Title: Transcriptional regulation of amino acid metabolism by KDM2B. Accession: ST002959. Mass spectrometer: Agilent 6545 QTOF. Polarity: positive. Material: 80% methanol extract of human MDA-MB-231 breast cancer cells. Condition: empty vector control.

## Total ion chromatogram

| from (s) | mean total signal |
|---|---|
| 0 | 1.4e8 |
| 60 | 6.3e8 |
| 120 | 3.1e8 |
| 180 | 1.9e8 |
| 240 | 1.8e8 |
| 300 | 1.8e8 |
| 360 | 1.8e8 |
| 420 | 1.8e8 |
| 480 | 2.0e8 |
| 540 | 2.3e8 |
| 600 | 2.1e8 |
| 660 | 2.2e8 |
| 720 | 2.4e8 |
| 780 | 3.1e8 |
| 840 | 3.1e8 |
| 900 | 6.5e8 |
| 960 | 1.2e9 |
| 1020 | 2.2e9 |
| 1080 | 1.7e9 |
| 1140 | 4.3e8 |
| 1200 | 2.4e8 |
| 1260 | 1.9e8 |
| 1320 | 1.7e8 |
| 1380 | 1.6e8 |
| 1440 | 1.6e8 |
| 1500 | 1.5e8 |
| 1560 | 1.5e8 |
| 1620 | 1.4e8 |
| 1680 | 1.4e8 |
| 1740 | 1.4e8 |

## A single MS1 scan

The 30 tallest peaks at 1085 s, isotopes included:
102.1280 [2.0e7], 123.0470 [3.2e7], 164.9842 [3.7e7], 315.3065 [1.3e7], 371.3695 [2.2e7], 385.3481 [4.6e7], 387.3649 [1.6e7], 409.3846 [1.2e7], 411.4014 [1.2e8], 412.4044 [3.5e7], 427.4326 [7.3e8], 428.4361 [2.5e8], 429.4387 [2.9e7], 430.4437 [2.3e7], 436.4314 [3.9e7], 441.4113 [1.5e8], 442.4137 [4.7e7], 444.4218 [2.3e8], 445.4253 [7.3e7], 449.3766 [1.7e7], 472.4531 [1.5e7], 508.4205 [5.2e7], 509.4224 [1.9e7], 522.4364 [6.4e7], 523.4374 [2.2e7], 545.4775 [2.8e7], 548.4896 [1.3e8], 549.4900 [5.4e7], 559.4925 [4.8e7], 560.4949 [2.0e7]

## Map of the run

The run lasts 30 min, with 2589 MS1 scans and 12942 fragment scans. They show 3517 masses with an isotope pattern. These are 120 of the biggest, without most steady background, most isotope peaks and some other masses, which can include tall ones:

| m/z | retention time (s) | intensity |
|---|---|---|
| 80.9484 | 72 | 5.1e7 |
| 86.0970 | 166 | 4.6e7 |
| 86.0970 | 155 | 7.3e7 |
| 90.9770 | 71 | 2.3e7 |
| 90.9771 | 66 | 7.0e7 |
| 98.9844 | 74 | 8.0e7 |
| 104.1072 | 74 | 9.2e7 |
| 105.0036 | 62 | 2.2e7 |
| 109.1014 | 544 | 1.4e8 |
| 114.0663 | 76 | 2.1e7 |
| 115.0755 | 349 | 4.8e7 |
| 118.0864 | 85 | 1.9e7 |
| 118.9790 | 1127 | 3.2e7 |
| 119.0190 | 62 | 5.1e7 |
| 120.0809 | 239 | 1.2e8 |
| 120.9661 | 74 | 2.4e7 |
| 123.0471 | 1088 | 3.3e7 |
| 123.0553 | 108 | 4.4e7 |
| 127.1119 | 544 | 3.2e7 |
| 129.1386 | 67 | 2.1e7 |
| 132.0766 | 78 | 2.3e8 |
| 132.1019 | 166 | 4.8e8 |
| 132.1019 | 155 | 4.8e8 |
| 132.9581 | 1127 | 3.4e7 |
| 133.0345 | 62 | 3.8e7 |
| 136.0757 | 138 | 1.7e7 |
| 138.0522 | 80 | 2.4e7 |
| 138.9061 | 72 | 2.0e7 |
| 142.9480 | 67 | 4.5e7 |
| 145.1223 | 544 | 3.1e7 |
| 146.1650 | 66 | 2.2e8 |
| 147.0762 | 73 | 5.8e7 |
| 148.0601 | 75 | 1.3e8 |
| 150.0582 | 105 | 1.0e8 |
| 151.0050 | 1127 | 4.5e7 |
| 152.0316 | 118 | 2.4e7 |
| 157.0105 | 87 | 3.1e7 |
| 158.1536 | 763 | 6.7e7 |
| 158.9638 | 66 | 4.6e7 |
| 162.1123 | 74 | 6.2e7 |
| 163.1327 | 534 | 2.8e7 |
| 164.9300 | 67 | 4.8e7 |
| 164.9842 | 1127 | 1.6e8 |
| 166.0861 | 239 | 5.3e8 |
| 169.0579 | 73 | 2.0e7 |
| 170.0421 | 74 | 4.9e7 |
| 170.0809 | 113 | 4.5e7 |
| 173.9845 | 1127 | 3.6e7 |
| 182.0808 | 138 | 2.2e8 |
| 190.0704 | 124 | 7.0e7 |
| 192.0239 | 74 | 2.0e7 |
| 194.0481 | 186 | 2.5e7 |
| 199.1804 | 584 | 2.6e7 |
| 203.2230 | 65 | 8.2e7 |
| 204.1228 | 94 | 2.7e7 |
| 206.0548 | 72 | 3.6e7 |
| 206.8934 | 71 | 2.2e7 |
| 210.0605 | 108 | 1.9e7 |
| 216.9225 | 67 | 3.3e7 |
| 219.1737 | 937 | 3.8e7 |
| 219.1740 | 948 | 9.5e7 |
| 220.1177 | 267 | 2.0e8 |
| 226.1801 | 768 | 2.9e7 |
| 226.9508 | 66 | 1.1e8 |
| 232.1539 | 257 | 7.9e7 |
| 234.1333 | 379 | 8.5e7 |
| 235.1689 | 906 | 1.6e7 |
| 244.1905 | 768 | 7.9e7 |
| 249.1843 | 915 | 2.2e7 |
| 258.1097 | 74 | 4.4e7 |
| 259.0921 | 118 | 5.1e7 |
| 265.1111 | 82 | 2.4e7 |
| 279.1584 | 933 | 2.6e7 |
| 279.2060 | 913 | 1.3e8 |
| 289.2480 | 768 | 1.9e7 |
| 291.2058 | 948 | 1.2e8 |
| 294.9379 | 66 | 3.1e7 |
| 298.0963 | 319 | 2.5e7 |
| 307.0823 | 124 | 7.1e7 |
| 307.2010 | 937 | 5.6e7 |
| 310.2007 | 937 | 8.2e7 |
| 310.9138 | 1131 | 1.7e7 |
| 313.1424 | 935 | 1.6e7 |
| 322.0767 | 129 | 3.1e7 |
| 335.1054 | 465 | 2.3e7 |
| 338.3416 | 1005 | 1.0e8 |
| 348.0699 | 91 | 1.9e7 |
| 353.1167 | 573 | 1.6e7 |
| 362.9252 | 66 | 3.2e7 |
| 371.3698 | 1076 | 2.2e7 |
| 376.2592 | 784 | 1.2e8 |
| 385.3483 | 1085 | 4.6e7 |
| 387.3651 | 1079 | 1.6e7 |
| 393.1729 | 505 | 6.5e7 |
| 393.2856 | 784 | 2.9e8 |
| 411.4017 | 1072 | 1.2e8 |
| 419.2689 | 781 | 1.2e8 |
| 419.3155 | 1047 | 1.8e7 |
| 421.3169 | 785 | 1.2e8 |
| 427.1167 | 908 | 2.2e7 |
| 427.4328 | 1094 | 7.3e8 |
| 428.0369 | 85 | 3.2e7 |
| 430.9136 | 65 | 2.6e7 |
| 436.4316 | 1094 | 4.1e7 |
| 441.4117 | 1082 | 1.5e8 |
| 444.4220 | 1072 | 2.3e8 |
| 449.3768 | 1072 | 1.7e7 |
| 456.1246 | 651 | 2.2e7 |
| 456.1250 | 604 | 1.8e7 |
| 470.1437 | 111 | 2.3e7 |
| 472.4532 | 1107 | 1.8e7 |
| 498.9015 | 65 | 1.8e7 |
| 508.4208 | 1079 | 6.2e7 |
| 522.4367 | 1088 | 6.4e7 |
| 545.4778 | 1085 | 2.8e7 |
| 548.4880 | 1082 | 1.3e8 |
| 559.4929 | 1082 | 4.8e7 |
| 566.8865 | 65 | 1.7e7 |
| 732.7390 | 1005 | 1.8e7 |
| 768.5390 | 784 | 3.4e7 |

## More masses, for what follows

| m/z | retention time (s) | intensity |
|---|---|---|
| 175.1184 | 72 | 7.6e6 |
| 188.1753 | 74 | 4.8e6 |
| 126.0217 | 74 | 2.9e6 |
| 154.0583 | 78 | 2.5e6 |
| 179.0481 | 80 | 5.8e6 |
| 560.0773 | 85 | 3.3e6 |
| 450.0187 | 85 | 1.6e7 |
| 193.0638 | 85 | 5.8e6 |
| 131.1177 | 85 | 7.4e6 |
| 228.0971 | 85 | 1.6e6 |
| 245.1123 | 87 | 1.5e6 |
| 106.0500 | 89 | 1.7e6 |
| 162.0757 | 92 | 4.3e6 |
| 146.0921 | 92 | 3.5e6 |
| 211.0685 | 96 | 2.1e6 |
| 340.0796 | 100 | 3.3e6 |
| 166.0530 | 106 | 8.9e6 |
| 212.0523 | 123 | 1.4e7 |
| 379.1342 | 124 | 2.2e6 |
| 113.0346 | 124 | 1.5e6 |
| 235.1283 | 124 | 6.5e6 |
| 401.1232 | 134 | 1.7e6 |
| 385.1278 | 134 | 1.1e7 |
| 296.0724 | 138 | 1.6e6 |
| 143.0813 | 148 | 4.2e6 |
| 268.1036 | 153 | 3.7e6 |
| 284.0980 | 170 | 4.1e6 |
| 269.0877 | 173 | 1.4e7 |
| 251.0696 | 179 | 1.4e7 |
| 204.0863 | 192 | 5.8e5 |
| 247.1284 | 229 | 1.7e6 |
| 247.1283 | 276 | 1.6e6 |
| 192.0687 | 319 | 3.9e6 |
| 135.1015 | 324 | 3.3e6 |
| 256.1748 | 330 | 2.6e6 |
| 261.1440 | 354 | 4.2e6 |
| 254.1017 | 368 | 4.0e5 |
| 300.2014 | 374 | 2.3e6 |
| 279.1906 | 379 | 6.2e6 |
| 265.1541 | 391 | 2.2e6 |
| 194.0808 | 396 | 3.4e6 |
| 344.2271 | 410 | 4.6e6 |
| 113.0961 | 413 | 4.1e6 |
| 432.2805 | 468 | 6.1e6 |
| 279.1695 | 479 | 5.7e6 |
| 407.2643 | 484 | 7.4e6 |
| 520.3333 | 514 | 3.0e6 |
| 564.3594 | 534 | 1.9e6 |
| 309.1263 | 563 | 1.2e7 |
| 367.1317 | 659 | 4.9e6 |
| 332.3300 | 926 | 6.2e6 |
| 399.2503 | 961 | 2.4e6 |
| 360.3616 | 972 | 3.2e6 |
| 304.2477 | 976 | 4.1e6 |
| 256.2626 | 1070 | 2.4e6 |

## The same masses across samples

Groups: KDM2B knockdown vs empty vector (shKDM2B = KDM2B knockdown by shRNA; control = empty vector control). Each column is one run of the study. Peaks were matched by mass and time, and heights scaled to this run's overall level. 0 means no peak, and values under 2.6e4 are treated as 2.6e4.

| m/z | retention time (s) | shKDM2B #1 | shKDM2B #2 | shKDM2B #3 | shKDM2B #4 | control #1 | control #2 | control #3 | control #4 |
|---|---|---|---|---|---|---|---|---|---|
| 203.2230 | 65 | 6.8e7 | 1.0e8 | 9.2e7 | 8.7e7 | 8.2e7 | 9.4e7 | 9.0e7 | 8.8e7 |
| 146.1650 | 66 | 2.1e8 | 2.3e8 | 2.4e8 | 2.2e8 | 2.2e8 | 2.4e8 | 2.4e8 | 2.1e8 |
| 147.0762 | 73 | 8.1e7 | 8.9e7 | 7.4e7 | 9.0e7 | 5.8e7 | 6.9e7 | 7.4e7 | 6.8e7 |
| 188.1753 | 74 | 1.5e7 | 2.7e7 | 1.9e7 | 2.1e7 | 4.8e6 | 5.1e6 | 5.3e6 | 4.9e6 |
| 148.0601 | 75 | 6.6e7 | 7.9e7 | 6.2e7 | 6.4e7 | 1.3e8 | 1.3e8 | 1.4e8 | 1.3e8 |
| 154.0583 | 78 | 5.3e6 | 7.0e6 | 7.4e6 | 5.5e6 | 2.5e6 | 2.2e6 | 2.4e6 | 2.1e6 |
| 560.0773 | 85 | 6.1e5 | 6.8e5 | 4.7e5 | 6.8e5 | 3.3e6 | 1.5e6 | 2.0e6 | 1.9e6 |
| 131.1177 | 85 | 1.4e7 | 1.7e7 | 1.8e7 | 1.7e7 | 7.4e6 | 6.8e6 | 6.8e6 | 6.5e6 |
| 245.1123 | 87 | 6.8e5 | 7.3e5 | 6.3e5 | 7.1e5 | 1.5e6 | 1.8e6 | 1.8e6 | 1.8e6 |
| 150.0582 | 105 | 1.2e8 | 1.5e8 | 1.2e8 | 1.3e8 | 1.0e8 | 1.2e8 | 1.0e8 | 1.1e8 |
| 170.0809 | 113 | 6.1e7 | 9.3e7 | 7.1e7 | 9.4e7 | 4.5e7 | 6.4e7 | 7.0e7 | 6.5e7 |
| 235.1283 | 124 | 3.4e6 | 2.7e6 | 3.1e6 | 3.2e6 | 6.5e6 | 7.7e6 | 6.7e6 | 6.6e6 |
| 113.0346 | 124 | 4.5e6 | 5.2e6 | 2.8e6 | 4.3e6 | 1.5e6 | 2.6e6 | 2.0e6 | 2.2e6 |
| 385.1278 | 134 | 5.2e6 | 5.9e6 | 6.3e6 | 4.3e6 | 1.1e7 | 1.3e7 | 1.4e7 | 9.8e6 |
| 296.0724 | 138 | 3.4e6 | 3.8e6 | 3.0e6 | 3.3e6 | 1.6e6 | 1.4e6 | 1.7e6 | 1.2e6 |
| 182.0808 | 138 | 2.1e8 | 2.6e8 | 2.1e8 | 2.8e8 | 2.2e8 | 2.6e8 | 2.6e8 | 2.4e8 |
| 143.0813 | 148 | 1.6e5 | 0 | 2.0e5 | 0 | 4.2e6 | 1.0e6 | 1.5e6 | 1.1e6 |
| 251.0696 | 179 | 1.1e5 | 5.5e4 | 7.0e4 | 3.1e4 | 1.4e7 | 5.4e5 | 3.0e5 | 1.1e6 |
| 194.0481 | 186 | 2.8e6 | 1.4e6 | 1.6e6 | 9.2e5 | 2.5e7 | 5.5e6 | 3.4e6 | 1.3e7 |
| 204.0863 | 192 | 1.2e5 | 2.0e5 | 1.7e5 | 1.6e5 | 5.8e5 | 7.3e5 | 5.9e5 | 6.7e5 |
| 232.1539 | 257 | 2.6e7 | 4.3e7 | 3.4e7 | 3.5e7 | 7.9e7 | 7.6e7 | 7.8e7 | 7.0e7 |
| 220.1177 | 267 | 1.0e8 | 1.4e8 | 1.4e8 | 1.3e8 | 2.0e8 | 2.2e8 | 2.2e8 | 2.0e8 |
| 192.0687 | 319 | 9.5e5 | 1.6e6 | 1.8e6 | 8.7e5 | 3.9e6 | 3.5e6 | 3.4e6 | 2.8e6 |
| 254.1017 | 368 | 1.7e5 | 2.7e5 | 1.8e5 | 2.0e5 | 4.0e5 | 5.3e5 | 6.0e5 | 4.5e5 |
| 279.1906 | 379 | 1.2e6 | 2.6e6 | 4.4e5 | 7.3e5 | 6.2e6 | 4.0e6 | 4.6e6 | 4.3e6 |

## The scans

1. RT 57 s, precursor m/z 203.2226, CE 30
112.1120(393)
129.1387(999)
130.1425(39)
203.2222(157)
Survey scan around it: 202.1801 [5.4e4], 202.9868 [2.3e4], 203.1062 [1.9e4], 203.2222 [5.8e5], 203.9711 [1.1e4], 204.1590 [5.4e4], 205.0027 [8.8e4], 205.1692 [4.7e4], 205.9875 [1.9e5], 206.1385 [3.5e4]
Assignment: Spermine, C10H26N4, [M+H]+, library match (level 2). SMILES NCCCNCCCCNCCCN Stereochemistry is not determined.
Fragment ions:
  129.1387 C7H17N2+ (C3H10N2 lost)
  203.2222 precursor

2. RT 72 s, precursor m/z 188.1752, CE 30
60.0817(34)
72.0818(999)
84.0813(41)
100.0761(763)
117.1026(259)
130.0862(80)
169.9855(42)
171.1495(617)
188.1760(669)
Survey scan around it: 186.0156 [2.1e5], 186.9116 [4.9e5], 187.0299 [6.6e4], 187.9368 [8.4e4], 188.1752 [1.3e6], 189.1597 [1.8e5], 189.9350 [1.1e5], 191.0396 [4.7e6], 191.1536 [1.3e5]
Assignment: N1-Acetylspermidine, C9H21N3O, [M+H]+, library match (level 2). SMILES CC(=O)NCCCNCCCCN A positional isomer or stereoisomer could give the same spectrum.
Fragment ions:
  60.0817 C3H10N+ (C6H12N2O lost)
  72.0818 C4H10N+ (C5H12N2O lost)
  84.0813 C5H10N+ (C4H12N2O lost)
  100.0761 C5H10NO+ (C4H12N2 lost)
  117.1026 C5H13N2O+ (C4H9N lost)
  171.1495 C9H19N2O+ (NH3 lost)
  188.1760 precursor

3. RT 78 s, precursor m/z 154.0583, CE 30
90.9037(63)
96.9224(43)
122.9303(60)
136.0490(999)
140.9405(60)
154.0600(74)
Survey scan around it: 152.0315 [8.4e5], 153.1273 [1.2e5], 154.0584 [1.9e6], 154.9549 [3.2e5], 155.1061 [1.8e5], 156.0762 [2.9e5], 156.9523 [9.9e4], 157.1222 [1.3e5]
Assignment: [M+Na]+ of C4H9N3O2, probably Creatine, CN(CC(=O)O)C(=N)N. This ion alone may not settle the call. (p = 0.80).
Fragment ions:
  136.0490 C4H7N3NaO+ (H2O lost)
  154.0600 precursor

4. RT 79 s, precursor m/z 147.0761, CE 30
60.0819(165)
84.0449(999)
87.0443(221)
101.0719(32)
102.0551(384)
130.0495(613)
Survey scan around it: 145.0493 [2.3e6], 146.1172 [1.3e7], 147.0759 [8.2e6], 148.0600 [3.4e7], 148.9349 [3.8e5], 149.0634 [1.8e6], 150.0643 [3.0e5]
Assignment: Best structure, with high confidence: Glutamine, NC(=O)CCC(N)C(=O)O (C5H10N2O3, [M+H]+). (p = 0.90).
Fragment ions:
  60.0819 C3H10N+ (C2HNO3 lost)
  84.0449 C4H6NO+ (CH5NO2 lost)
  87.0443 C4H7O2+ (CH4N2O lost)
  102.0551 C4H8NO2+ (CH3NO lost)
  130.0495 C5H8NO3+ (NH3 lost)
Candidates for C5H10N2O3 [M+H]+, with the chance of each:
  Glutamine, NC(=O)CCC(N)C(=O)O 0.90
  something else 0.10

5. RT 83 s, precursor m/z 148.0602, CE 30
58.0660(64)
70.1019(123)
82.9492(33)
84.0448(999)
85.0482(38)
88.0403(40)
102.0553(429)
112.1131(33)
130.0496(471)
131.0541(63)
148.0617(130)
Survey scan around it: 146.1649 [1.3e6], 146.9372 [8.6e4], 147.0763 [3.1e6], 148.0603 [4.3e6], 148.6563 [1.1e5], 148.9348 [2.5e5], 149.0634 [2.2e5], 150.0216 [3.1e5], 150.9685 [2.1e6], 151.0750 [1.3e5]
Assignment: Neutral formula C5H9NO4 ([M+H]+); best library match glutamic acid, SMILES NC(CCC(=O)O)C(=O)O.
Fragment ions:
  84.0448 C4H6NO+ (CH2O2 + H2O lost)
  102.0553 C4H8NO2+ (CH2O2 lost)
  130.0496 C5H8NO3+ (H2O lost)
  148.0617 precursor

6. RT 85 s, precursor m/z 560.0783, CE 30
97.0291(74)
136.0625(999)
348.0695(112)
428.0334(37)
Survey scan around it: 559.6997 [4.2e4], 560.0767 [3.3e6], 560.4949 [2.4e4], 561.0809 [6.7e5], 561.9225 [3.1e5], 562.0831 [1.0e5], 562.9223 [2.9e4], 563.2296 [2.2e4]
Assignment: [M+H]+ of C15H23N5O14P2: Adenosine 5'-diphosphoribose, Nc1ncnc2c1ncn2C1OC(COP(=O)(O)OP(=O)(O)OCC(O)C(O)C(O)C=O)C(O)C1O, or an isomer much like it. (p = 1.00). Likely class: Purine nucleotides.
Fragment ions:
  97.0291 C5H5O2+
  136.0625 C5H6N5+
Candidates for C15H23N5O14P2 [M+H]+, with the chance of each:
  Adenosine 5'-diphosphoribose, Nc1ncnc2c1ncn2C1OC(COP(=O)(O)OP(=O)(O)OCC2OC(O)C(O)C2O)C(O)C1O 0.13
  something else 0.87

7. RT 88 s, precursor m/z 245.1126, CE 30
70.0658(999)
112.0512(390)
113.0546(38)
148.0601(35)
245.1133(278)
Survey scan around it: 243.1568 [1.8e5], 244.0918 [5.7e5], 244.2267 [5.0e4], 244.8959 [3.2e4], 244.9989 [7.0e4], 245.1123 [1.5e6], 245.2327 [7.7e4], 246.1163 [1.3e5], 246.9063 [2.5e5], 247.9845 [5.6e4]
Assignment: [M+H]+ of C10H16N2O5; probably Prolylglutamic acid, O=C(O)CCC(NC(=O)C1CCCN1)C(=O)O or a near isomer. (p = 0.72). Likely class: Carboxylic acids and derivatives.
Fragment ions:
  70.0658 C4H8N+ (C6H9NO5 lost)
  245.1133 precursor

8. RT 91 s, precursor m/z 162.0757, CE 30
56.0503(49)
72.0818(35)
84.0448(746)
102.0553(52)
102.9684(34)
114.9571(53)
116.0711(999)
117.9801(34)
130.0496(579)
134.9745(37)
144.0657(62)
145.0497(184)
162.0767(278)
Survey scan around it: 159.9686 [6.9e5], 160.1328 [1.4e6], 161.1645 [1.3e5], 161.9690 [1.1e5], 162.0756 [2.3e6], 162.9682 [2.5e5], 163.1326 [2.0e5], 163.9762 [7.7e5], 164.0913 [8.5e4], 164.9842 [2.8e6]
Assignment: Neutral formula C6H11NO4 ([M+H]+); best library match Glutamic acid gamma methyl ester, SMILES COC(=O)CCC(N)C(=O)O.
Fragment ions:
  56.0503 C3H6N+ (C3H6O4 lost)
  84.0448 C4H6NO+ (C2H6O3 lost)
  102.0553 C4H8NO2+ (C2H4O2 lost)
  116.0711 C5H10NO2+ (CH2O2 lost)
  130.0496 C5H8NO3+ (CH4O lost)
  144.0657 C6H10NO3+ (H2O lost)
  145.0497 C6H9O4+ (NH3 lost)
  162.0767 precursor

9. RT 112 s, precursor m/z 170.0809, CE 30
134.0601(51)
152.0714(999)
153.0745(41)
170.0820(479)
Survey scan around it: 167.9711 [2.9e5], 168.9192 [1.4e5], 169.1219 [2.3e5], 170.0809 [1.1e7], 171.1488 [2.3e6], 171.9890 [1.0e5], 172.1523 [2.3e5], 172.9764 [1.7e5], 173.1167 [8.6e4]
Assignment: [M+H]+ of C8H11NO3, probably pyridoxine, Cc1ncc(CO)c(CO)c1O. (p = 0.79). Likely class: Pyridines and derivatives.
Fragment ions:
  134.0601 C8H8NO+ (2 H2O lost)
  152.0714 C8H10NO2+ (H2O lost)
  170.0820 precursor
Candidates for C8H11NO3 [M+H]+, with the chance of each:
  pyridoxine, Cc1ncc(CO)c(CO)c1O 0.79
  something else 0.21

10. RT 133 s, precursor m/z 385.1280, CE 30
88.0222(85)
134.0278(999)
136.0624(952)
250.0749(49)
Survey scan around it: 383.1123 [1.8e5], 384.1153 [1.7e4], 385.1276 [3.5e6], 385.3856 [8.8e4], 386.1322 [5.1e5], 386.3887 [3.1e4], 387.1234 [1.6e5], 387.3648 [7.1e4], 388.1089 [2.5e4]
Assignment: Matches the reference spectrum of S-adenosylhomocysteine. Formula C14H20N6O5S, ion [M+H]+, structure Nc1ncnc2c1ncn2C1OC(CSCCC(N)C(=O)O)C(O)C1O.
Fragment ions:
  88.0222 C3H6NS+
  134.0278 C4H8NO2S+
  136.0624 C5H6N5+ protonated adenine
  250.0749 C9H16NO5S+ (C5H5N5 lost)

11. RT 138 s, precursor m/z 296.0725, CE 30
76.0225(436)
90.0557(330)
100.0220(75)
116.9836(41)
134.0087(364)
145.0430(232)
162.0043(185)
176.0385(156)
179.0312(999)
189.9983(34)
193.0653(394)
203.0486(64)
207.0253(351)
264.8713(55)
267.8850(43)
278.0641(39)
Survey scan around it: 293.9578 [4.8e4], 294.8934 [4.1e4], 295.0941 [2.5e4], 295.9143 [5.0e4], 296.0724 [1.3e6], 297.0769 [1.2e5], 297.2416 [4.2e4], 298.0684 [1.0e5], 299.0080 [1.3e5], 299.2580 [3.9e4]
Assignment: Tentatively Cys-Cys-Ala, CC(NC(=O)C(CS)NC(=O)C(N)CS)C(=O)O or a related isomer (C9H17N3O4S2, [M+H]+). (p = 0.61).
Fragment ions:
  76.0225 C2H6NS+
  90.0557 C3H8NO2+
  100.0220 C4H6NS+ (C5H12N2O4S lost)
  116.9836 C4H5S2+ (C5H13N3O4 lost)
  145.0430 C5H9N2OS+ (C4H9NO3S lost)
  162.0043 C5H8NOS2+ (C4H10N2O3 lost)
  176.0385 C6H10NO3S+ (C3H8N2OS lost)
  179.0312 C5H11N2OS2+ (C4H7NO3 lost)
  193.0653 C6H13N2O3S+ (C3H5NOS lost)
  203.0486 C7H11N2O3S+ (C2H7NOS lost)

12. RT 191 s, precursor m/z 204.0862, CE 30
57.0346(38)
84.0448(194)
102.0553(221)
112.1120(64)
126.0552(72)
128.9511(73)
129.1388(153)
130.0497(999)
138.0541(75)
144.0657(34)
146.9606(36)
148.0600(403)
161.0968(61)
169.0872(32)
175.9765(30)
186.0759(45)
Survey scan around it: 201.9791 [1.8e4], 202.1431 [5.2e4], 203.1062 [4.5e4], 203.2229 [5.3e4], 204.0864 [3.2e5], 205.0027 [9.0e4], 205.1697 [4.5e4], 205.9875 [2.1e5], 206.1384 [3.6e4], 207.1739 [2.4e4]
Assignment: Tentatively 2-(propanoylamino)pentanedioic acid, CCC(=O)NC(CCC(=O)O)C(=O)O (C8H13NO5, [M+H]+). (p = 0.56).
Fragment ions:
  84.0448 C4H6NO+ (C4H8O4 lost)
  102.0553 C4H8NO2+ (C4H6O3 lost)
  126.0552 C6H8NO2+ (C2H6O3 lost)
  130.0497 C5H8NO3+ (C3H6O2 lost)
  186.0759 C8H12NO4+ (H2O lost)
Candidates for C8H13NO5 [M+H]+, with the chance of each:
  2-(propanoylamino)pentanedioic acid, CCC(=O)NC(CCC(=O)O)C(=O)O 0.56
  2-amino-3-(2-oxobutanoyloxy)butanoic acid, CCC(=O)C(=O)OC(C)C(N)C(=O)O 0.05
  something else 0.39

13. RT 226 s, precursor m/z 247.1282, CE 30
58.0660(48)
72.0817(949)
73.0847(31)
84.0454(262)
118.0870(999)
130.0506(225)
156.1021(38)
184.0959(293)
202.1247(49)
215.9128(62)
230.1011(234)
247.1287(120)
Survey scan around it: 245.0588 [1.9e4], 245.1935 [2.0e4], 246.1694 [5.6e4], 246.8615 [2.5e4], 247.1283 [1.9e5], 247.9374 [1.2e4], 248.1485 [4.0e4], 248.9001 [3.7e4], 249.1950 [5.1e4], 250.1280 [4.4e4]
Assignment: Tentatively gamma-glutamylvaline, CC(C)C(NC(=O)CCC(N)C(=O)O)C(=O)O (C10H18N2O5, [M+H]+). (p = 0.70).
Fragment ions:
  58.0660 C3H8N+ (C7H11NO5 lost)
  72.0817 C4H10N+ (C6H9NO5 lost)
  84.0454 C4H6NO+ (C6H13NO4 lost)
  118.0870 C5H12NO2+ (C5H7NO3 lost)
  130.0506 C5H8NO3+ (C5H11NO2 lost)
  247.1287 precursor
Candidates for C10H18N2O5 [M+H]+, with the chance of each:
  gamma-glutamylvaline, CC(C)C(NC(=O)CCC(N)C(=O)O)C(=O)O 0.70
  2-amino-5-[[(1S)-1-carboxybutyl]amino]-5-oxopentanoic acid, CCCC(NC(=O)CCC(N)C(=O)O)C(=O)O 0.04
  something else 0.26

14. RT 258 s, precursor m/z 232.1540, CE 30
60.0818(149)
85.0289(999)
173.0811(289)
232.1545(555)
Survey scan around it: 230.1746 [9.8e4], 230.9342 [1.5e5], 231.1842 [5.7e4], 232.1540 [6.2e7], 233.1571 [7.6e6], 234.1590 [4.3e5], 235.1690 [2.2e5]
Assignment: [M+H]+ of CAR 4:0, C11H21NO4; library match, given at the level the spectrum supports.
Fragment ions:
  60.0818 C3H10N+ (C8H12O4 lost)
  85.0289 C4H5O2+ (C7H17NO2 lost)
  173.0811 C8H13O4+ (C3H9N lost)
  232.1545 precursor

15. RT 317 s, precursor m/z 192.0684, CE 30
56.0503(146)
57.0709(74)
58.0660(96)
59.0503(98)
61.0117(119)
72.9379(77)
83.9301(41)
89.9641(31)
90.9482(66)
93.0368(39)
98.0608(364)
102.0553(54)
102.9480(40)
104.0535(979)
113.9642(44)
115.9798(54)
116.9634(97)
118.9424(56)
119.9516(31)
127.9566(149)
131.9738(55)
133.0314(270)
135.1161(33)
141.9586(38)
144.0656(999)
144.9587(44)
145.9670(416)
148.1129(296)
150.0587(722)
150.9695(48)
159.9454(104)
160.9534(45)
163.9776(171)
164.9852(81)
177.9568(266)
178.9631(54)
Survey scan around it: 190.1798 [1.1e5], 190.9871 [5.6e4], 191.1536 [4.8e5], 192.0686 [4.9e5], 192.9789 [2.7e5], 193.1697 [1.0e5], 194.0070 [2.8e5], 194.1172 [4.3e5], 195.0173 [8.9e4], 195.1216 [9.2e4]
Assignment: [M+H]+ of C7H13NO3S, probably N-acetyl-dl-methionine, CSCCC(NC(C)=O)C(=O)O. This scan alone may not settle the call. (p = 0.85).
Fragment ions:
  56.0503 C3H6N+ (C4H8O3S lost)
  57.0709 C4H9+ (C3H5NO3S lost)
  58.0660 C3H8N+ (C4H6O3S lost)
  59.0503 C3H7O+ (C4H7NO2S lost)
  61.0117 C2H5S+ (C5H9NO3 lost)
  98.0608 C5H8NO+ (C2H6O2S lost)
  102.0553 C4H8NO2+ (C3H6OS lost)
  104.0535 C4H10NS+ (C3H4O3 lost)
  133.0314 C5H9O2S+ (C2H5NO lost)
  144.0656 C6H10NO3+ (CH4S lost)
  150.0587 C5H12NO2S+ (C2H2O lost)
Candidates for C7H13NO3S [M+H]+, with the chance of each:
  N-acetyl-dl-methionine, CSCCC(NC(C)=O)C(=O)O 0.85
  something else 0.15

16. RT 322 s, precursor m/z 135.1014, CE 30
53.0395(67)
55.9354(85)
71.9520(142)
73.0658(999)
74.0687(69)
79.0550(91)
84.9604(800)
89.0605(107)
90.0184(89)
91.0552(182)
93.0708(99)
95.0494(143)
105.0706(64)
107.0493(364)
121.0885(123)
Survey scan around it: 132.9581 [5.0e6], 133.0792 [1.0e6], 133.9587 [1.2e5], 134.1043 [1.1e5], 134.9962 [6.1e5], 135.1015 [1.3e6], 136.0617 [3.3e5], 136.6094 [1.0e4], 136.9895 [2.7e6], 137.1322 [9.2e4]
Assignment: [M+H]+ of C6H14O3, probably 2-(2-Ethoxyethoxy)ethanol, CCOCCOCCO.

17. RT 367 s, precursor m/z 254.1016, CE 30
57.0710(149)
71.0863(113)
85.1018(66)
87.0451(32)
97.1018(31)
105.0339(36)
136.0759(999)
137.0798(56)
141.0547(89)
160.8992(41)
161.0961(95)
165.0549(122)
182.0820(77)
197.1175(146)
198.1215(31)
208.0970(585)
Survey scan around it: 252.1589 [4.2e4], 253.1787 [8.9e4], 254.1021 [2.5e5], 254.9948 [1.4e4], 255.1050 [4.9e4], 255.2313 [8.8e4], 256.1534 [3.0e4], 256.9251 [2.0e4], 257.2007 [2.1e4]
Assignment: [M+H]+ of C12H15NO5, probably N-Lactoyl-tyrosine (N-Lac-Tyr), CC(O)C(=O)NC(Cc1ccc(O)cc1)C(=O)O. (p = 0.85).
Fragment ions:
  57.0710 C4H9+ (C8H7NO5 lost)
  71.0863 C5H11+ (C7H5NO5 lost)
  85.1018 C6H13+ (C6H3NO5 lost)
  136.0759 C8H10NO+ tyrosine immonium
  141.0547 C7H9O3+ (C5H7NO2 lost)
  161.0961 C11H13O+ (CH3NO4 lost)
  165.0549 C9H9O3+ (C3H7NO2 lost)
  182.0820 C9H12NO3+ (C3H4O2 lost)
  208.0970 C11H14NO3+ (CH2O2 lost)
Candidates for C12H15NO5 [M+H]+, with the chance of each:
  N-Lactoyl-tyrosine (N-Lac-Tyr), CC(O)C(=O)NC(Cc1ccc(O)cc1)C(=O)O 0.85
  something else 0.15

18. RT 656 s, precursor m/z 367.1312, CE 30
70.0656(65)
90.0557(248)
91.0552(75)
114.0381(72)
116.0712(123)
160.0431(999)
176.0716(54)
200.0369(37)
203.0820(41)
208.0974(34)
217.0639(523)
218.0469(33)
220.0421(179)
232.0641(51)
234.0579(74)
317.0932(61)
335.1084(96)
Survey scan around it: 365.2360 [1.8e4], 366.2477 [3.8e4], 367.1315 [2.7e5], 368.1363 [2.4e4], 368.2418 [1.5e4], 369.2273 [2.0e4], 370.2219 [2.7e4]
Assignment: [M+H]+ of C17H22N2O5S, probably COC(=O)C(NC(=O)Cc1ccccc1)C1NC(C(=O)O)C(C)(C)S1. (p = 0.72).
Fragment ions:
  70.0656 C4H8N+
  90.0557 C3H8NO2+
  91.0552 C7H7+ benzyl/tropylium
  114.0381 C5H8NS+
  116.0712 C5H10NO2+
  160.0431 C6H10NO2S+
  176.0716 C10H10NO2+ (C7H13NO3S lost)
  203.0820 C11H11N2O2+ (C6H12O3S lost)
  335.1084 C16H19N2O4S+ (CH4O lost)
Candidates for C17H22N2O5S [M+H]+, with the chance of each:
  COC(=O)C(NC(=O)Cc1ccccc1)C1NC(C(=O)O)C(C)(C)S1 0.72
  something else 0.28

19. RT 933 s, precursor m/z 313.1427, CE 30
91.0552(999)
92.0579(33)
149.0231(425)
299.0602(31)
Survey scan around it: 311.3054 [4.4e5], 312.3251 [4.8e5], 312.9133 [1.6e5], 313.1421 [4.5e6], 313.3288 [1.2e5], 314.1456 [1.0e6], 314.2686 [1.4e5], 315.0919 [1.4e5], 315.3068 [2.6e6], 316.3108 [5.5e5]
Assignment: [M+H]+ of C19H20O4; probably Benzyl butyl phthalate, CCCCOC(=O)c1ccccc1C(=O)OCc1ccccc1 or a near isomer. (p = 0.81).
Fragment ions:
  91.0552 C7H7+
  149.0231 C8H5O3+ (C11H16O lost)

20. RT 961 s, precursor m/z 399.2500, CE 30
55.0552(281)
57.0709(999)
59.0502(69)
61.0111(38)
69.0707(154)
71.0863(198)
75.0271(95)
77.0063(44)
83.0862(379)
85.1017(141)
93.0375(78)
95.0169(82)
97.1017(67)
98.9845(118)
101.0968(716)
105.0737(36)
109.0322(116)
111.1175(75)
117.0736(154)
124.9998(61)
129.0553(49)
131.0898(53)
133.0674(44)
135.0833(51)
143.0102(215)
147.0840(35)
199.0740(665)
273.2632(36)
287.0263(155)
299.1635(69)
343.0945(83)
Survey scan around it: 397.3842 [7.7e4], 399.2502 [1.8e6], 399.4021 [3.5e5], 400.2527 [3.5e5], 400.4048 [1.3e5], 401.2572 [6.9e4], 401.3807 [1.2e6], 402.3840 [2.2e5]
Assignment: Best structure, with high confidence: Tri(butoxyethyl)phosphate, CCCCOCCOP(=O)(OCCOCCCC)OCCOCCCC (C18H39O7P, [M+H]+). (p = 0.91).
Fragment ions:
  55.0552 C4H7+
  57.0709 C4H9+
  59.0502 C3H7O+
  69.0707 C5H9+
  71.0863 C5H11+
  83.0862 C6H11+
  85.1017 C6H13+
  97.1017 C7H13+
  98.9845 H4O4P+
  101.0968 C6H13O+
  111.1175 C8H15+
  124.9998 C2H6O4P+
  129.0553 C6H9O3+
  143.0102 C2H8O5P+
  199.0740 C6H16O5P+
  299.1635 C12H28O6P+ (C6H12O lost)
Candidates for C18H39O7P [M+H]+, with the chance of each:
  Tri(butoxyethyl)phosphate, CCCCOCCOP(=O)(OCCOCCCC)OCCOCCCC 0.91
  something else 0.09

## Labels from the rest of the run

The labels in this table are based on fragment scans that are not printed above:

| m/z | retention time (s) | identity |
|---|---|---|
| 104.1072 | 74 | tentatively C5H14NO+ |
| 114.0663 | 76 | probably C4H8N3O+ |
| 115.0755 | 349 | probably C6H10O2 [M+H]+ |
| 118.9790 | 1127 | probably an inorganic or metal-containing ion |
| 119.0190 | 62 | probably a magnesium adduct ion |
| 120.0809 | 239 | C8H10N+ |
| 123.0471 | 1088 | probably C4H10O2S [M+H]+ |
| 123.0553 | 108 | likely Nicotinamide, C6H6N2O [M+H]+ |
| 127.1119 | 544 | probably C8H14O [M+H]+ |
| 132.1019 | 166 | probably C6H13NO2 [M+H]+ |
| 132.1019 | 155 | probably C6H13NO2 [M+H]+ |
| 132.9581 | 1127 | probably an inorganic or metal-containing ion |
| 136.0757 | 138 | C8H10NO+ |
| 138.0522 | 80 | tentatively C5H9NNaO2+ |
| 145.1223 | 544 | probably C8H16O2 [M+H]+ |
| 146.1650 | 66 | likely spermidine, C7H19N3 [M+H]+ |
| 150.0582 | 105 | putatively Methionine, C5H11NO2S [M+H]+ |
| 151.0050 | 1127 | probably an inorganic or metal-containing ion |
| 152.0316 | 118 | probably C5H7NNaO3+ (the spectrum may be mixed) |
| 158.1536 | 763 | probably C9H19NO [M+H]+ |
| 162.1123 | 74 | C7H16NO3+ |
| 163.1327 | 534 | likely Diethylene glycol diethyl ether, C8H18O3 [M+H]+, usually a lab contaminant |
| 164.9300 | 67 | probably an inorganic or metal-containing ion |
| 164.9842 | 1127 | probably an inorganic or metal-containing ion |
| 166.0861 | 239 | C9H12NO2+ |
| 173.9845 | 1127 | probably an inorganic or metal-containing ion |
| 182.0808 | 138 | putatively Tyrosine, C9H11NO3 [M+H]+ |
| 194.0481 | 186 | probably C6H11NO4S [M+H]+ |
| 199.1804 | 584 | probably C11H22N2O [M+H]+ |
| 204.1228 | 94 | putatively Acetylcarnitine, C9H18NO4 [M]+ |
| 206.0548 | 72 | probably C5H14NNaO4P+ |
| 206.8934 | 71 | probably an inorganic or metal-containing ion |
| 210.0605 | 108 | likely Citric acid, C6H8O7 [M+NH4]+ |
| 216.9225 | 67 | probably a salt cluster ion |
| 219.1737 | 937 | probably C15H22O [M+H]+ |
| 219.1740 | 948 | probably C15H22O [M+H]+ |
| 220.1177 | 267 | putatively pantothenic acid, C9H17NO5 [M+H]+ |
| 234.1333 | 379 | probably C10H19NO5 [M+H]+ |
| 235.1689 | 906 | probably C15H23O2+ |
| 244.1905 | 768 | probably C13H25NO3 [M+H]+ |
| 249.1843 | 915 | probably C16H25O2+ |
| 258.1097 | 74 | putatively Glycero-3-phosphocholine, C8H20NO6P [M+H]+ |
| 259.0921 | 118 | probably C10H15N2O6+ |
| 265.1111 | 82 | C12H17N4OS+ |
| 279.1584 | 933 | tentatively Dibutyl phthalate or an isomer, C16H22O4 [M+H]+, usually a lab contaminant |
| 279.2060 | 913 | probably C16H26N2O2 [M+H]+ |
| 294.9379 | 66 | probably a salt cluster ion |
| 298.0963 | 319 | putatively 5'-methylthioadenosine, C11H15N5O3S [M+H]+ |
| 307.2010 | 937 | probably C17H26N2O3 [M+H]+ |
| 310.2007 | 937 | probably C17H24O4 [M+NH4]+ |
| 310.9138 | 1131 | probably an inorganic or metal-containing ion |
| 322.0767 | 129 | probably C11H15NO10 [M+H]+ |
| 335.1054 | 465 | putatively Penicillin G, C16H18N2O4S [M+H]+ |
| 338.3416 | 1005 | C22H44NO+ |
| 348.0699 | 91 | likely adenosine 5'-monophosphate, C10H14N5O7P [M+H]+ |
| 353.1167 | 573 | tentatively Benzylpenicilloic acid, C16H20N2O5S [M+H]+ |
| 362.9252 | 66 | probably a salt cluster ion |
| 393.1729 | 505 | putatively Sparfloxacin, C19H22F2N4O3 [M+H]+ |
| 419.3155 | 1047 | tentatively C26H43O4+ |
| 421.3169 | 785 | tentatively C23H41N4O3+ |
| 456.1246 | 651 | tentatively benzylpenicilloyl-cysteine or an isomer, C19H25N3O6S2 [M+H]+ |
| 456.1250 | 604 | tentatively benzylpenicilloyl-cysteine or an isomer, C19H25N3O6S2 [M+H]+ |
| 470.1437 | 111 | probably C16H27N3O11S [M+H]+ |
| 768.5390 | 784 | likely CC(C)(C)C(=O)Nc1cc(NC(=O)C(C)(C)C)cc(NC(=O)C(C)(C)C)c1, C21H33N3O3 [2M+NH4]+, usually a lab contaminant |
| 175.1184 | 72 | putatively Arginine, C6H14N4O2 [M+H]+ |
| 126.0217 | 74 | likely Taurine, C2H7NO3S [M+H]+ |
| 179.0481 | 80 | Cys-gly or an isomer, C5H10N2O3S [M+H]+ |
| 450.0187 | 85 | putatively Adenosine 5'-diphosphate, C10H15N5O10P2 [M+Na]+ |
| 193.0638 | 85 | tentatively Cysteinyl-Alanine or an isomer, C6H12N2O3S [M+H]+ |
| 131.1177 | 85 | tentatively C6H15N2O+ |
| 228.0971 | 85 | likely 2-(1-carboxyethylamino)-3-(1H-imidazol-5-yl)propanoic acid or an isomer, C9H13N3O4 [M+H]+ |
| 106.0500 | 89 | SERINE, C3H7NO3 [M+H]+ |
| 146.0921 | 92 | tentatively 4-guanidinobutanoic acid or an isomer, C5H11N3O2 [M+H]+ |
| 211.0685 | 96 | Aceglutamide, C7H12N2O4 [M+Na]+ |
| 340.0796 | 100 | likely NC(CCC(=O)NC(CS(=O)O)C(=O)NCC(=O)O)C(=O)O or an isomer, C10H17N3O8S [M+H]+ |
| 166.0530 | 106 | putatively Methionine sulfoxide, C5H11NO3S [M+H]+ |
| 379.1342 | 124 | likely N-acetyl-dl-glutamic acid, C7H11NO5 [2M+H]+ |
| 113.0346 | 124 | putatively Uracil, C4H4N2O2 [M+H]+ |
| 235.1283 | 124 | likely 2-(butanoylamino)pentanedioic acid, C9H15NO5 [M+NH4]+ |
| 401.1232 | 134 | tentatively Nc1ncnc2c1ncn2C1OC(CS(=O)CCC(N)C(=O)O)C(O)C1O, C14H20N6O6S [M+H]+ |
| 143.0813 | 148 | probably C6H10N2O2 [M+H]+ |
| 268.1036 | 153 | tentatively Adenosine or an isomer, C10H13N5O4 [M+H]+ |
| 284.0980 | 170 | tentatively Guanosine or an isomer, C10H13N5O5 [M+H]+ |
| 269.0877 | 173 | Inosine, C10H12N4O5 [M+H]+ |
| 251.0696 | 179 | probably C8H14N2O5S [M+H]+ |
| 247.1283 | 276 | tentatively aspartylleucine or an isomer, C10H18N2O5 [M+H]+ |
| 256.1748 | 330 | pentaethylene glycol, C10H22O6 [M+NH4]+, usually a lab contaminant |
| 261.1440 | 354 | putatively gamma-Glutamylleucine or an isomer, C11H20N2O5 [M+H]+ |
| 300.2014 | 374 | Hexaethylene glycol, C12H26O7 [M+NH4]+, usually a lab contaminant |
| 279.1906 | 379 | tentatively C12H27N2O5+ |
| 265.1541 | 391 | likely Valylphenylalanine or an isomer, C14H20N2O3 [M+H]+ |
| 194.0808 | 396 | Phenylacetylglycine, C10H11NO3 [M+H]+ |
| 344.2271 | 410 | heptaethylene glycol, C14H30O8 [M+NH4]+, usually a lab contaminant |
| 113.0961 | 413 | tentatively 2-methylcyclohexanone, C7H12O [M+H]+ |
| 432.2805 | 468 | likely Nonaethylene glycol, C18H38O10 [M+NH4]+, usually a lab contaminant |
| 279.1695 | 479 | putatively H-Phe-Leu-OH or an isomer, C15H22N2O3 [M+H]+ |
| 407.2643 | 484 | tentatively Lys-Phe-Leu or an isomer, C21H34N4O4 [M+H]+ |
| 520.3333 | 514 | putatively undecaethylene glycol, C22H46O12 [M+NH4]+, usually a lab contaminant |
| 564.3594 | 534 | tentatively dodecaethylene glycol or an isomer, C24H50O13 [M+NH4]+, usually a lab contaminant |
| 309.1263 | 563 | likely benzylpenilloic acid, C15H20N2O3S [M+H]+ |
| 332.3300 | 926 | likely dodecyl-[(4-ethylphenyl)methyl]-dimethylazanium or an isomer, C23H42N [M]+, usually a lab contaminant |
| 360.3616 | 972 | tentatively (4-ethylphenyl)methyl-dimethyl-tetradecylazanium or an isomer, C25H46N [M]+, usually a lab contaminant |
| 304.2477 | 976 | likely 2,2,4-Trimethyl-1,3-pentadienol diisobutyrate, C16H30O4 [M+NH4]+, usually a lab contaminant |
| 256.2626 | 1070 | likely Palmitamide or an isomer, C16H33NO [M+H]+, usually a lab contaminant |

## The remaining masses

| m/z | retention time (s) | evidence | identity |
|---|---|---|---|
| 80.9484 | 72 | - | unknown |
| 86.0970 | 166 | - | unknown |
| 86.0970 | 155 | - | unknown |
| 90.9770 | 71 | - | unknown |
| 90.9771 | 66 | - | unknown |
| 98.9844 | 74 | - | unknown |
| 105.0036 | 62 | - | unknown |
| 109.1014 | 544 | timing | probably [M+H-2H2O]+ of the molecule that gives 145.1223 (C8H16O2) |
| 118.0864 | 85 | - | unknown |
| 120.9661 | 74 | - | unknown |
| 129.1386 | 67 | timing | probably [M+H-NH3]+ of the molecule that gives 146.1650 (likely spermidine) |
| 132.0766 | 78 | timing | probably [M+H]+ of the molecule that gives 154.0583 (likely Creatine) |
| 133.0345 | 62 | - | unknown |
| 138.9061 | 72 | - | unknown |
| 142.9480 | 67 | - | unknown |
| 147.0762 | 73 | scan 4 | Glutamine, C5H10N2O3 [M+H]+ |
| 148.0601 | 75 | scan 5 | putatively glutamic acid, C5H9NO4 [M+H]+ |
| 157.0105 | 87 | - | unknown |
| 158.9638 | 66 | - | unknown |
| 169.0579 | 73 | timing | probably [M+Na]+ of the molecule that gives 147.0762 (Glutamine) |
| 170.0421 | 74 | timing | probably [M+Na]+ of the molecule that gives 148.0601 (putatively glutamic acid) |
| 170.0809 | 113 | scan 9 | likely pyridoxine, C8H11NO3 [M+H]+ |
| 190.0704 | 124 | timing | probably [M+H]+ of the molecule that gives 379.1342 (likely N-acetyl-dl-glutamic acid) |
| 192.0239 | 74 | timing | probably [M+2Na-H]+ of the molecule that gives 148.0601 (putatively glutamic acid) |
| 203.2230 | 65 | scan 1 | putatively Spermine, C10H26N4 [M+H]+ |
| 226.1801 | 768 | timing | probably [M+H-H2O]+ of the molecule that gives 244.1905 (C13H25NO3) |
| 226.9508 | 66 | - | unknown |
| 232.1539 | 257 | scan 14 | putatively CAR 4:0, C11H21NO4 [M+H]+ |
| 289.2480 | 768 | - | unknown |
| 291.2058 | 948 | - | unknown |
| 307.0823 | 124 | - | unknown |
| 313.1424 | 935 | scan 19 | likely Benzyl butyl phthalate or an isomer, C19H20O4 [M+H]+, usually a lab contaminant |
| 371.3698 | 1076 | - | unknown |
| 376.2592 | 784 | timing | probably [M+H]+ of the molecule that gives 768.5390 (C21H33N3O3), usually a lab contaminant |
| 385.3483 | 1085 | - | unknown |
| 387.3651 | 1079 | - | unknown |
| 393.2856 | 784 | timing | probably [M+NH4]+ of the molecule that gives 768.5390 (C21H33N3O3), usually a lab contaminant |
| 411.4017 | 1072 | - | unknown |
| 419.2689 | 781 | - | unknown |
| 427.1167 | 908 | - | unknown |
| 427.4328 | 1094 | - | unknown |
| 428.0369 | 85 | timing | probably [M+H]+ of the molecule that gives 450.0187 (putatively Adenosine 5'-diphosphate) |
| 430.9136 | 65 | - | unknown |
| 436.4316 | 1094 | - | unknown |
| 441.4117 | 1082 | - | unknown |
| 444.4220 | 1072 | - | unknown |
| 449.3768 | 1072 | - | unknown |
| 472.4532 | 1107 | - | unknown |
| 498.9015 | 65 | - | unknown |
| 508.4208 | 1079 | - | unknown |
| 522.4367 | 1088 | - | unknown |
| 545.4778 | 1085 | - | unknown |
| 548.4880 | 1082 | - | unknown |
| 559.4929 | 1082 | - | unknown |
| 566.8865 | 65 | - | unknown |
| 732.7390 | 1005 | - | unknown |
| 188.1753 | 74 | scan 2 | putatively N1-Acetylspermidine, C9H21N3O [M+H]+ |
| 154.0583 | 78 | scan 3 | likely Creatine, C4H9N3O2 [M+Na]+ |
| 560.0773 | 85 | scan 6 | Adenosine 5'-diphosphoribose or an isomer, C15H23N5O14P2 [M+H]+ |
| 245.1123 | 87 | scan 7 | likely Prolylglutamic acid or an isomer, C10H16N2O5 [M+H]+ |
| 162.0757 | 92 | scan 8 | putatively Glutamic acid gamma methyl ester, C6H11NO4 [M+H]+ |
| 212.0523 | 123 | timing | probably [M+Na]+ of the molecule that gives 379.1342 (likely N-acetyl-dl-glutamic acid) |
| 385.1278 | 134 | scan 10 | putatively S-adenosylhomocysteine, C14H20N6O5S [M+H]+ |
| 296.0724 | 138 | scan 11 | tentatively Cys-Cys-Ala or an isomer, C9H17N3O4S2 [M+H]+ |
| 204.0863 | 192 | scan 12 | tentatively 2-(propanoylamino)pentanedioic acid, C8H13NO5 [M+H]+ |
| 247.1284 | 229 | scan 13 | tentatively gamma-glutamylvaline, C10H18N2O5 [M+H]+ |
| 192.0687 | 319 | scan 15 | likely N-acetyl-dl-methionine, C7H13NO3S [M+H]+ |
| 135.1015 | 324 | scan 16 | likely 2-(2-Ethoxyethoxy)ethanol, C6H14O3 [M+H]+, usually a lab contaminant |
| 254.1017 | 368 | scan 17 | likely N-Lactoyl-tyrosine (N-Lac-Tyr), C12H15NO5 [M+H]+ |
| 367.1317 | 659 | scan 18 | likely COC(=O)C(NC(=O)Cc1ccccc1)C1NC(C(=O)O)C(C)(C)S1, C17H22N2O5S [M+H]+ |
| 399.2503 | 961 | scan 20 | Tri(butoxyethyl)phosphate, C18H39O7P [M+H]+, usually a lab contaminant |

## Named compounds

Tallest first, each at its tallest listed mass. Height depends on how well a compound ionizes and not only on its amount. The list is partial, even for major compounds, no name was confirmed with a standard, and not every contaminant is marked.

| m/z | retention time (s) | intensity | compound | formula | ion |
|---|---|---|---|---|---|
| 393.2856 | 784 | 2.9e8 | likely CC(C)(C)C(=O)Nc1cc(NC(=O)C(C)(C)C)cc(NC(=O)C(C)(C)C)c1, usually a lab contaminant | C21H33N3O3 | probably [M+NH4]+ |
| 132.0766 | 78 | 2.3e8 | likely Creatine | C4H9N3O2 | probably [M+H]+ |
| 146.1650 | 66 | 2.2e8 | likely spermidine | C7H19N3 | [M+H]+ |
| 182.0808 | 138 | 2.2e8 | putatively Tyrosine | C9H11NO3 | [M+H]+ |
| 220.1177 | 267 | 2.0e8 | putatively pantothenic acid | C9H17NO5 | [M+H]+ |
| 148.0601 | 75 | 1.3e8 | putatively glutamic acid | C5H9NO4 | [M+H]+ |
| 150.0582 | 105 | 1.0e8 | putatively Methionine | C5H11NO2S | [M+H]+ |
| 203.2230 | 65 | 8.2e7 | putatively Spermine | C10H26N4 | [M+H]+ |
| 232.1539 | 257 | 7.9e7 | putatively CAR 4:0 | C11H21NO4 | [M+H]+ |
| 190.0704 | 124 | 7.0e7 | likely N-acetyl-dl-glutamic acid | C7H11NO5 | probably [M+H]+ |
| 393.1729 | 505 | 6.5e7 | putatively Sparfloxacin | C19H22F2N4O3 | [M+H]+ |
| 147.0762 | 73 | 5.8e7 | Glutamine | C5H10N2O3 | [M+H]+ |
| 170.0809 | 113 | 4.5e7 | likely pyridoxine | C8H11NO3 | [M+H]+ |
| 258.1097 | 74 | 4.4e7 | putatively Glycero-3-phosphocholine | C8H20NO6P | [M+H]+ |
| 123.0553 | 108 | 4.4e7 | likely Nicotinamide | C6H6N2O | [M+H]+ |
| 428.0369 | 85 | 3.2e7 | putatively Adenosine 5'-diphosphate | C10H15N5O10P2 | probably [M+H]+ |
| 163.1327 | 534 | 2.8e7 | likely Diethylene glycol diethyl ether, usually a lab contaminant | C8H18O3 | [M+H]+ |
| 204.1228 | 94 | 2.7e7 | putatively Acetylcarnitine | C9H18NO4 | [M]+ |
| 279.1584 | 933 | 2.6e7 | tentatively Dibutyl phthalate or an isomer, usually a lab contaminant | C16H22O4 | [M+H]+ |
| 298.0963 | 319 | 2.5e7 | putatively 5'-methylthioadenosine | C11H15N5O3S | [M+H]+ |
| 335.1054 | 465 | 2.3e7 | putatively Penicillin G | C16H18N2O4S | [M+H]+ |
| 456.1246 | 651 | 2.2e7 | tentatively benzylpenicilloyl-cysteine or an isomer | C19H25N3O6S2 | [M+H]+ |
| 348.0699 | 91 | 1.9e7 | likely adenosine 5'-monophosphate | C10H14N5O7P | [M+H]+ |
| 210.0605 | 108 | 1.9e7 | likely Citric acid | C6H8O7 | [M+NH4]+ |
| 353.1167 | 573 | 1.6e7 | tentatively Benzylpenicilloic acid | C16H20N2O5S | [M+H]+ |
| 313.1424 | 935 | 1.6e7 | likely Benzyl butyl phthalate or an isomer, usually a lab contaminant | C19H20O4 | [M+H]+ |
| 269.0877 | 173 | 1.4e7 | Inosine | C10H12N4O5 | [M+H]+ |
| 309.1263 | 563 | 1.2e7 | likely benzylpenilloic acid | C15H20N2O3S | [M+H]+ |
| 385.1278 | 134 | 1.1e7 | putatively S-adenosylhomocysteine | C14H20N6O5S | [M+H]+ |
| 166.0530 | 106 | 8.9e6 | putatively Methionine sulfoxide | C5H11NO3S | [M+H]+ |
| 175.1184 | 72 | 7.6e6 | putatively Arginine | C6H14N4O2 | [M+H]+ |
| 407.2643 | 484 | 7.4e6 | tentatively Lys-Phe-Leu or an isomer | C21H34N4O4 | [M+H]+ |
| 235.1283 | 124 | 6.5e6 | likely 2-(butanoylamino)pentanedioic acid | C9H15NO5 | [M+NH4]+ |
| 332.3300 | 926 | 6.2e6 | likely dodecyl-[(4-ethylphenyl)methyl]-dimethylazanium or an isomer, usually a lab contaminant | C23H42N | [M]+ |
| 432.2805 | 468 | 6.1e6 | likely Nonaethylene glycol, usually a lab contaminant | C18H38O10 | [M+NH4]+ |
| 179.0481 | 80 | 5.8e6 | Cys-gly or an isomer | C5H10N2O3S | [M+H]+ |
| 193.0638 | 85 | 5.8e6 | tentatively Cysteinyl-Alanine or an isomer | C6H12N2O3S | [M+H]+ |
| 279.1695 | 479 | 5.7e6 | putatively H-Phe-Leu-OH or an isomer | C15H22N2O3 | [M+H]+ |
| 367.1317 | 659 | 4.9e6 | likely COC(=O)C(NC(=O)Cc1ccccc1)C1NC(C(=O)O)C(C)(C)S1 | C17H22N2O5S | [M+H]+ |
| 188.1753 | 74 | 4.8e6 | putatively N1-Acetylspermidine | C9H21N3O | [M+H]+ |
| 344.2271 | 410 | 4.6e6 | heptaethylene glycol, usually a lab contaminant | C14H30O8 | [M+NH4]+ |
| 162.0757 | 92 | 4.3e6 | putatively Glutamic acid gamma methyl ester | C6H11NO4 | [M+H]+ |
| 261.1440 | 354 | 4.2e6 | putatively gamma-Glutamylleucine or an isomer | C11H20N2O5 | [M+H]+ |
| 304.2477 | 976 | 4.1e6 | likely 2,2,4-Trimethyl-1,3-pentadienol diisobutyrate, usually a lab contaminant | C16H30O4 | [M+NH4]+ |
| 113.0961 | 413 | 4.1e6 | tentatively 2-methylcyclohexanone | C7H12O | [M+H]+ |
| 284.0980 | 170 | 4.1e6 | tentatively Guanosine or an isomer | C10H13N5O5 | [M+H]+ |
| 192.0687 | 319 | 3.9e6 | likely N-acetyl-dl-methionine | C7H13NO3S | [M+H]+ |
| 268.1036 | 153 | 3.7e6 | tentatively Adenosine or an isomer | C10H13N5O4 | [M+H]+ |
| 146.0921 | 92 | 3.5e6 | tentatively 4-guanidinobutanoic acid or an isomer | C5H11N3O2 | [M+H]+ |
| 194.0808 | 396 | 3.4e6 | Phenylacetylglycine | C10H11NO3 | [M+H]+ |
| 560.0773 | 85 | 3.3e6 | Adenosine 5'-diphosphoribose or an isomer | C15H23N5O14P2 | [M+H]+ |
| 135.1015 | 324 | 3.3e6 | likely 2-(2-Ethoxyethoxy)ethanol, usually a lab contaminant | C6H14O3 | [M+H]+ |
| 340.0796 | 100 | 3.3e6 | likely NC(CCC(=O)NC(CS(=O)O)C(=O)NCC(=O)O)C(=O)O or an isomer | C10H17N3O8S | [M+H]+ |
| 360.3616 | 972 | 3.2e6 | tentatively (4-ethylphenyl)methyl-dimethyl-tetradecylazanium or an isomer, usually a lab contaminant | C25H46N | [M]+ |
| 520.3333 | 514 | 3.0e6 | putatively undecaethylene glycol, usually a lab contaminant | C22H46O12 | [M+NH4]+ |
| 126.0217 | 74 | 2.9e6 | likely Taurine | C2H7NO3S | [M+H]+ |
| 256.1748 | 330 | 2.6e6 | pentaethylene glycol, usually a lab contaminant | C10H22O6 | [M+NH4]+ |
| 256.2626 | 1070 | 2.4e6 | likely Palmitamide or an isomer, usually a lab contaminant | C16H33NO | [M+H]+ |
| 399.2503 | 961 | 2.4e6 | Tri(butoxyethyl)phosphate, usually a lab contaminant | C18H39O7P | [M+H]+ |
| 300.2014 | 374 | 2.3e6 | Hexaethylene glycol, usually a lab contaminant | C12H26O7 | [M+NH4]+ |
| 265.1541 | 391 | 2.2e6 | likely Valylphenylalanine or an isomer | C14H20N2O3 | [M+H]+ |
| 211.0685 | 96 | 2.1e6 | Aceglutamide | C7H12N2O4 | [M+Na]+ |
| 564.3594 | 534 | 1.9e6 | tentatively dodecaethylene glycol or an isomer, usually a lab contaminant | C24H50O13 | [M+NH4]+ |
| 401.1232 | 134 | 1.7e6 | tentatively Nc1ncnc2c1ncn2C1OC(CS(=O)CCC(N)C(=O)O)C(O)C1O | C14H20N6O6S | [M+H]+ |
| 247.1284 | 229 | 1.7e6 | tentatively gamma-glutamylvaline | C10H18N2O5 | [M+H]+ |
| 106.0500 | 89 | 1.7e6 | SERINE | C3H7NO3 | [M+H]+ |
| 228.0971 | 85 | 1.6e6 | likely 2-(1-carboxyethylamino)-3-(1H-imidazol-5-yl)propanoic acid or an isomer | C9H13N3O4 | [M+H]+ |
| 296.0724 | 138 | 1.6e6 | tentatively Cys-Cys-Ala or an isomer | C9H17N3O4S2 | [M+H]+ |
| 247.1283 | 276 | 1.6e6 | tentatively aspartylleucine or an isomer | C10H18N2O5 | [M+H]+ |

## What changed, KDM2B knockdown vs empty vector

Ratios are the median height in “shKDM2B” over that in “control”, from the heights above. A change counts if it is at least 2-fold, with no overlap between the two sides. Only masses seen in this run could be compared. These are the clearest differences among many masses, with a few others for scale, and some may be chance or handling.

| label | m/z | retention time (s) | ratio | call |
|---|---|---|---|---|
| putatively N1-Acetylspermidine, C9H21N3O [M+H]+ | 188.1753 | 74 | 4 | higher in shKDM2B |
| likely Creatine, C4H9N3O2 [M+Na]+ | 154.0583 | 78 | 2.7 | higher in shKDM2B |
| tentatively C6H15N2O+ | 131.1177 | 85 | 2.5 | higher in shKDM2B |
| tentatively Cys-Cys-Ala or an isomer, C9H17N3O4S2 [M+H]+ | 296.0724 | 138 | 2.2 | higher in shKDM2B |
| putatively Uracil, C4H4N2O2 [M+H]+ | 113.0346 | 124 | 2.1 | higher in shKDM2B |
| likely pyridoxine, C8H11NO3 [M+H]+ | 170.0809 | 113 | 1.3 | no clear change |
| Glutamine, C5H10N2O3 [M+H]+ | 147.0762 | 73 | 1.2 | no clear change |
| putatively Methionine, C5H11NO2S [M+H]+ | 150.0582 | 105 | 1.2 | no clear change |
| putatively Spermine, C10H26N4 [M+H]+ | 203.2230 | 65 | 1 | no clear change |
| likely spermidine, C7H19N3 [M+H]+ | 146.1650 | 66 | 0.98 | no clear change |
| putatively Tyrosine, C9H11NO3 [M+H]+ | 182.0808 | 138 | 0.94 | no clear change |
| putatively pantothenic acid, C9H17NO5 [M+H]+ | 220.1177 | 267 | 0.64 | no clear change |
| putatively glutamic acid, C5H9NO4 [M+H]+ | 148.0601 | 75 | 0.5 | lower in shKDM2B |
| likely 2-(butanoylamino)pentanedioic acid, C9H15NO5 [M+NH4]+ | 235.1283 | 124 | 0.47 | lower in shKDM2B |
| putatively S-adenosylhomocysteine, C14H20N6O5S [M+H]+ | 385.1278 | 134 | 0.46 | lower in shKDM2B |
| putatively CAR 4:0, C11H21NO4 [M+H]+ | 232.1539 | 257 | 0.45 | lower in shKDM2B |
| likely N-Lactoyl-tyrosine (N-Lac-Tyr), C12H15NO5 [M+H]+ | 254.1017 | 368 | 0.39 | lower in shKDM2B |
| likely Prolylglutamic acid or an isomer, C10H16N2O5 [M+H]+ | 245.1123 | 87 | 0.39 | lower in shKDM2B |
| likely N-acetyl-dl-methionine, C7H13NO3S [M+H]+ | 192.0687 | 319 | 0.37 | lower in shKDM2B |
| Adenosine 5'-diphosphoribose or an isomer, C15H23N5O14P2 [M+H]+ | 560.0773 | 85 | 0.33 | lower in shKDM2B |
| tentatively 2-(propanoylamino)pentanedioic acid, C8H13NO5 [M+H]+ | 204.0863 | 192 | 0.26 | lower in shKDM2B |
| tentatively C12H27N2O5+ | 279.1906 | 379 | 0.22 | lower in shKDM2B |
| probably C6H11NO4S [M+H]+ | 194.0481 | 186 | 0.16 | lower in shKDM2B |
| probably C8H14N2O5S [M+H]+ | 251.0696 | 179 | 0.076 | lower in shKDM2B |
| probably C6H10N2O2 [M+H]+ | 143.0813 | 148 | 0.072 | lower in shKDM2B |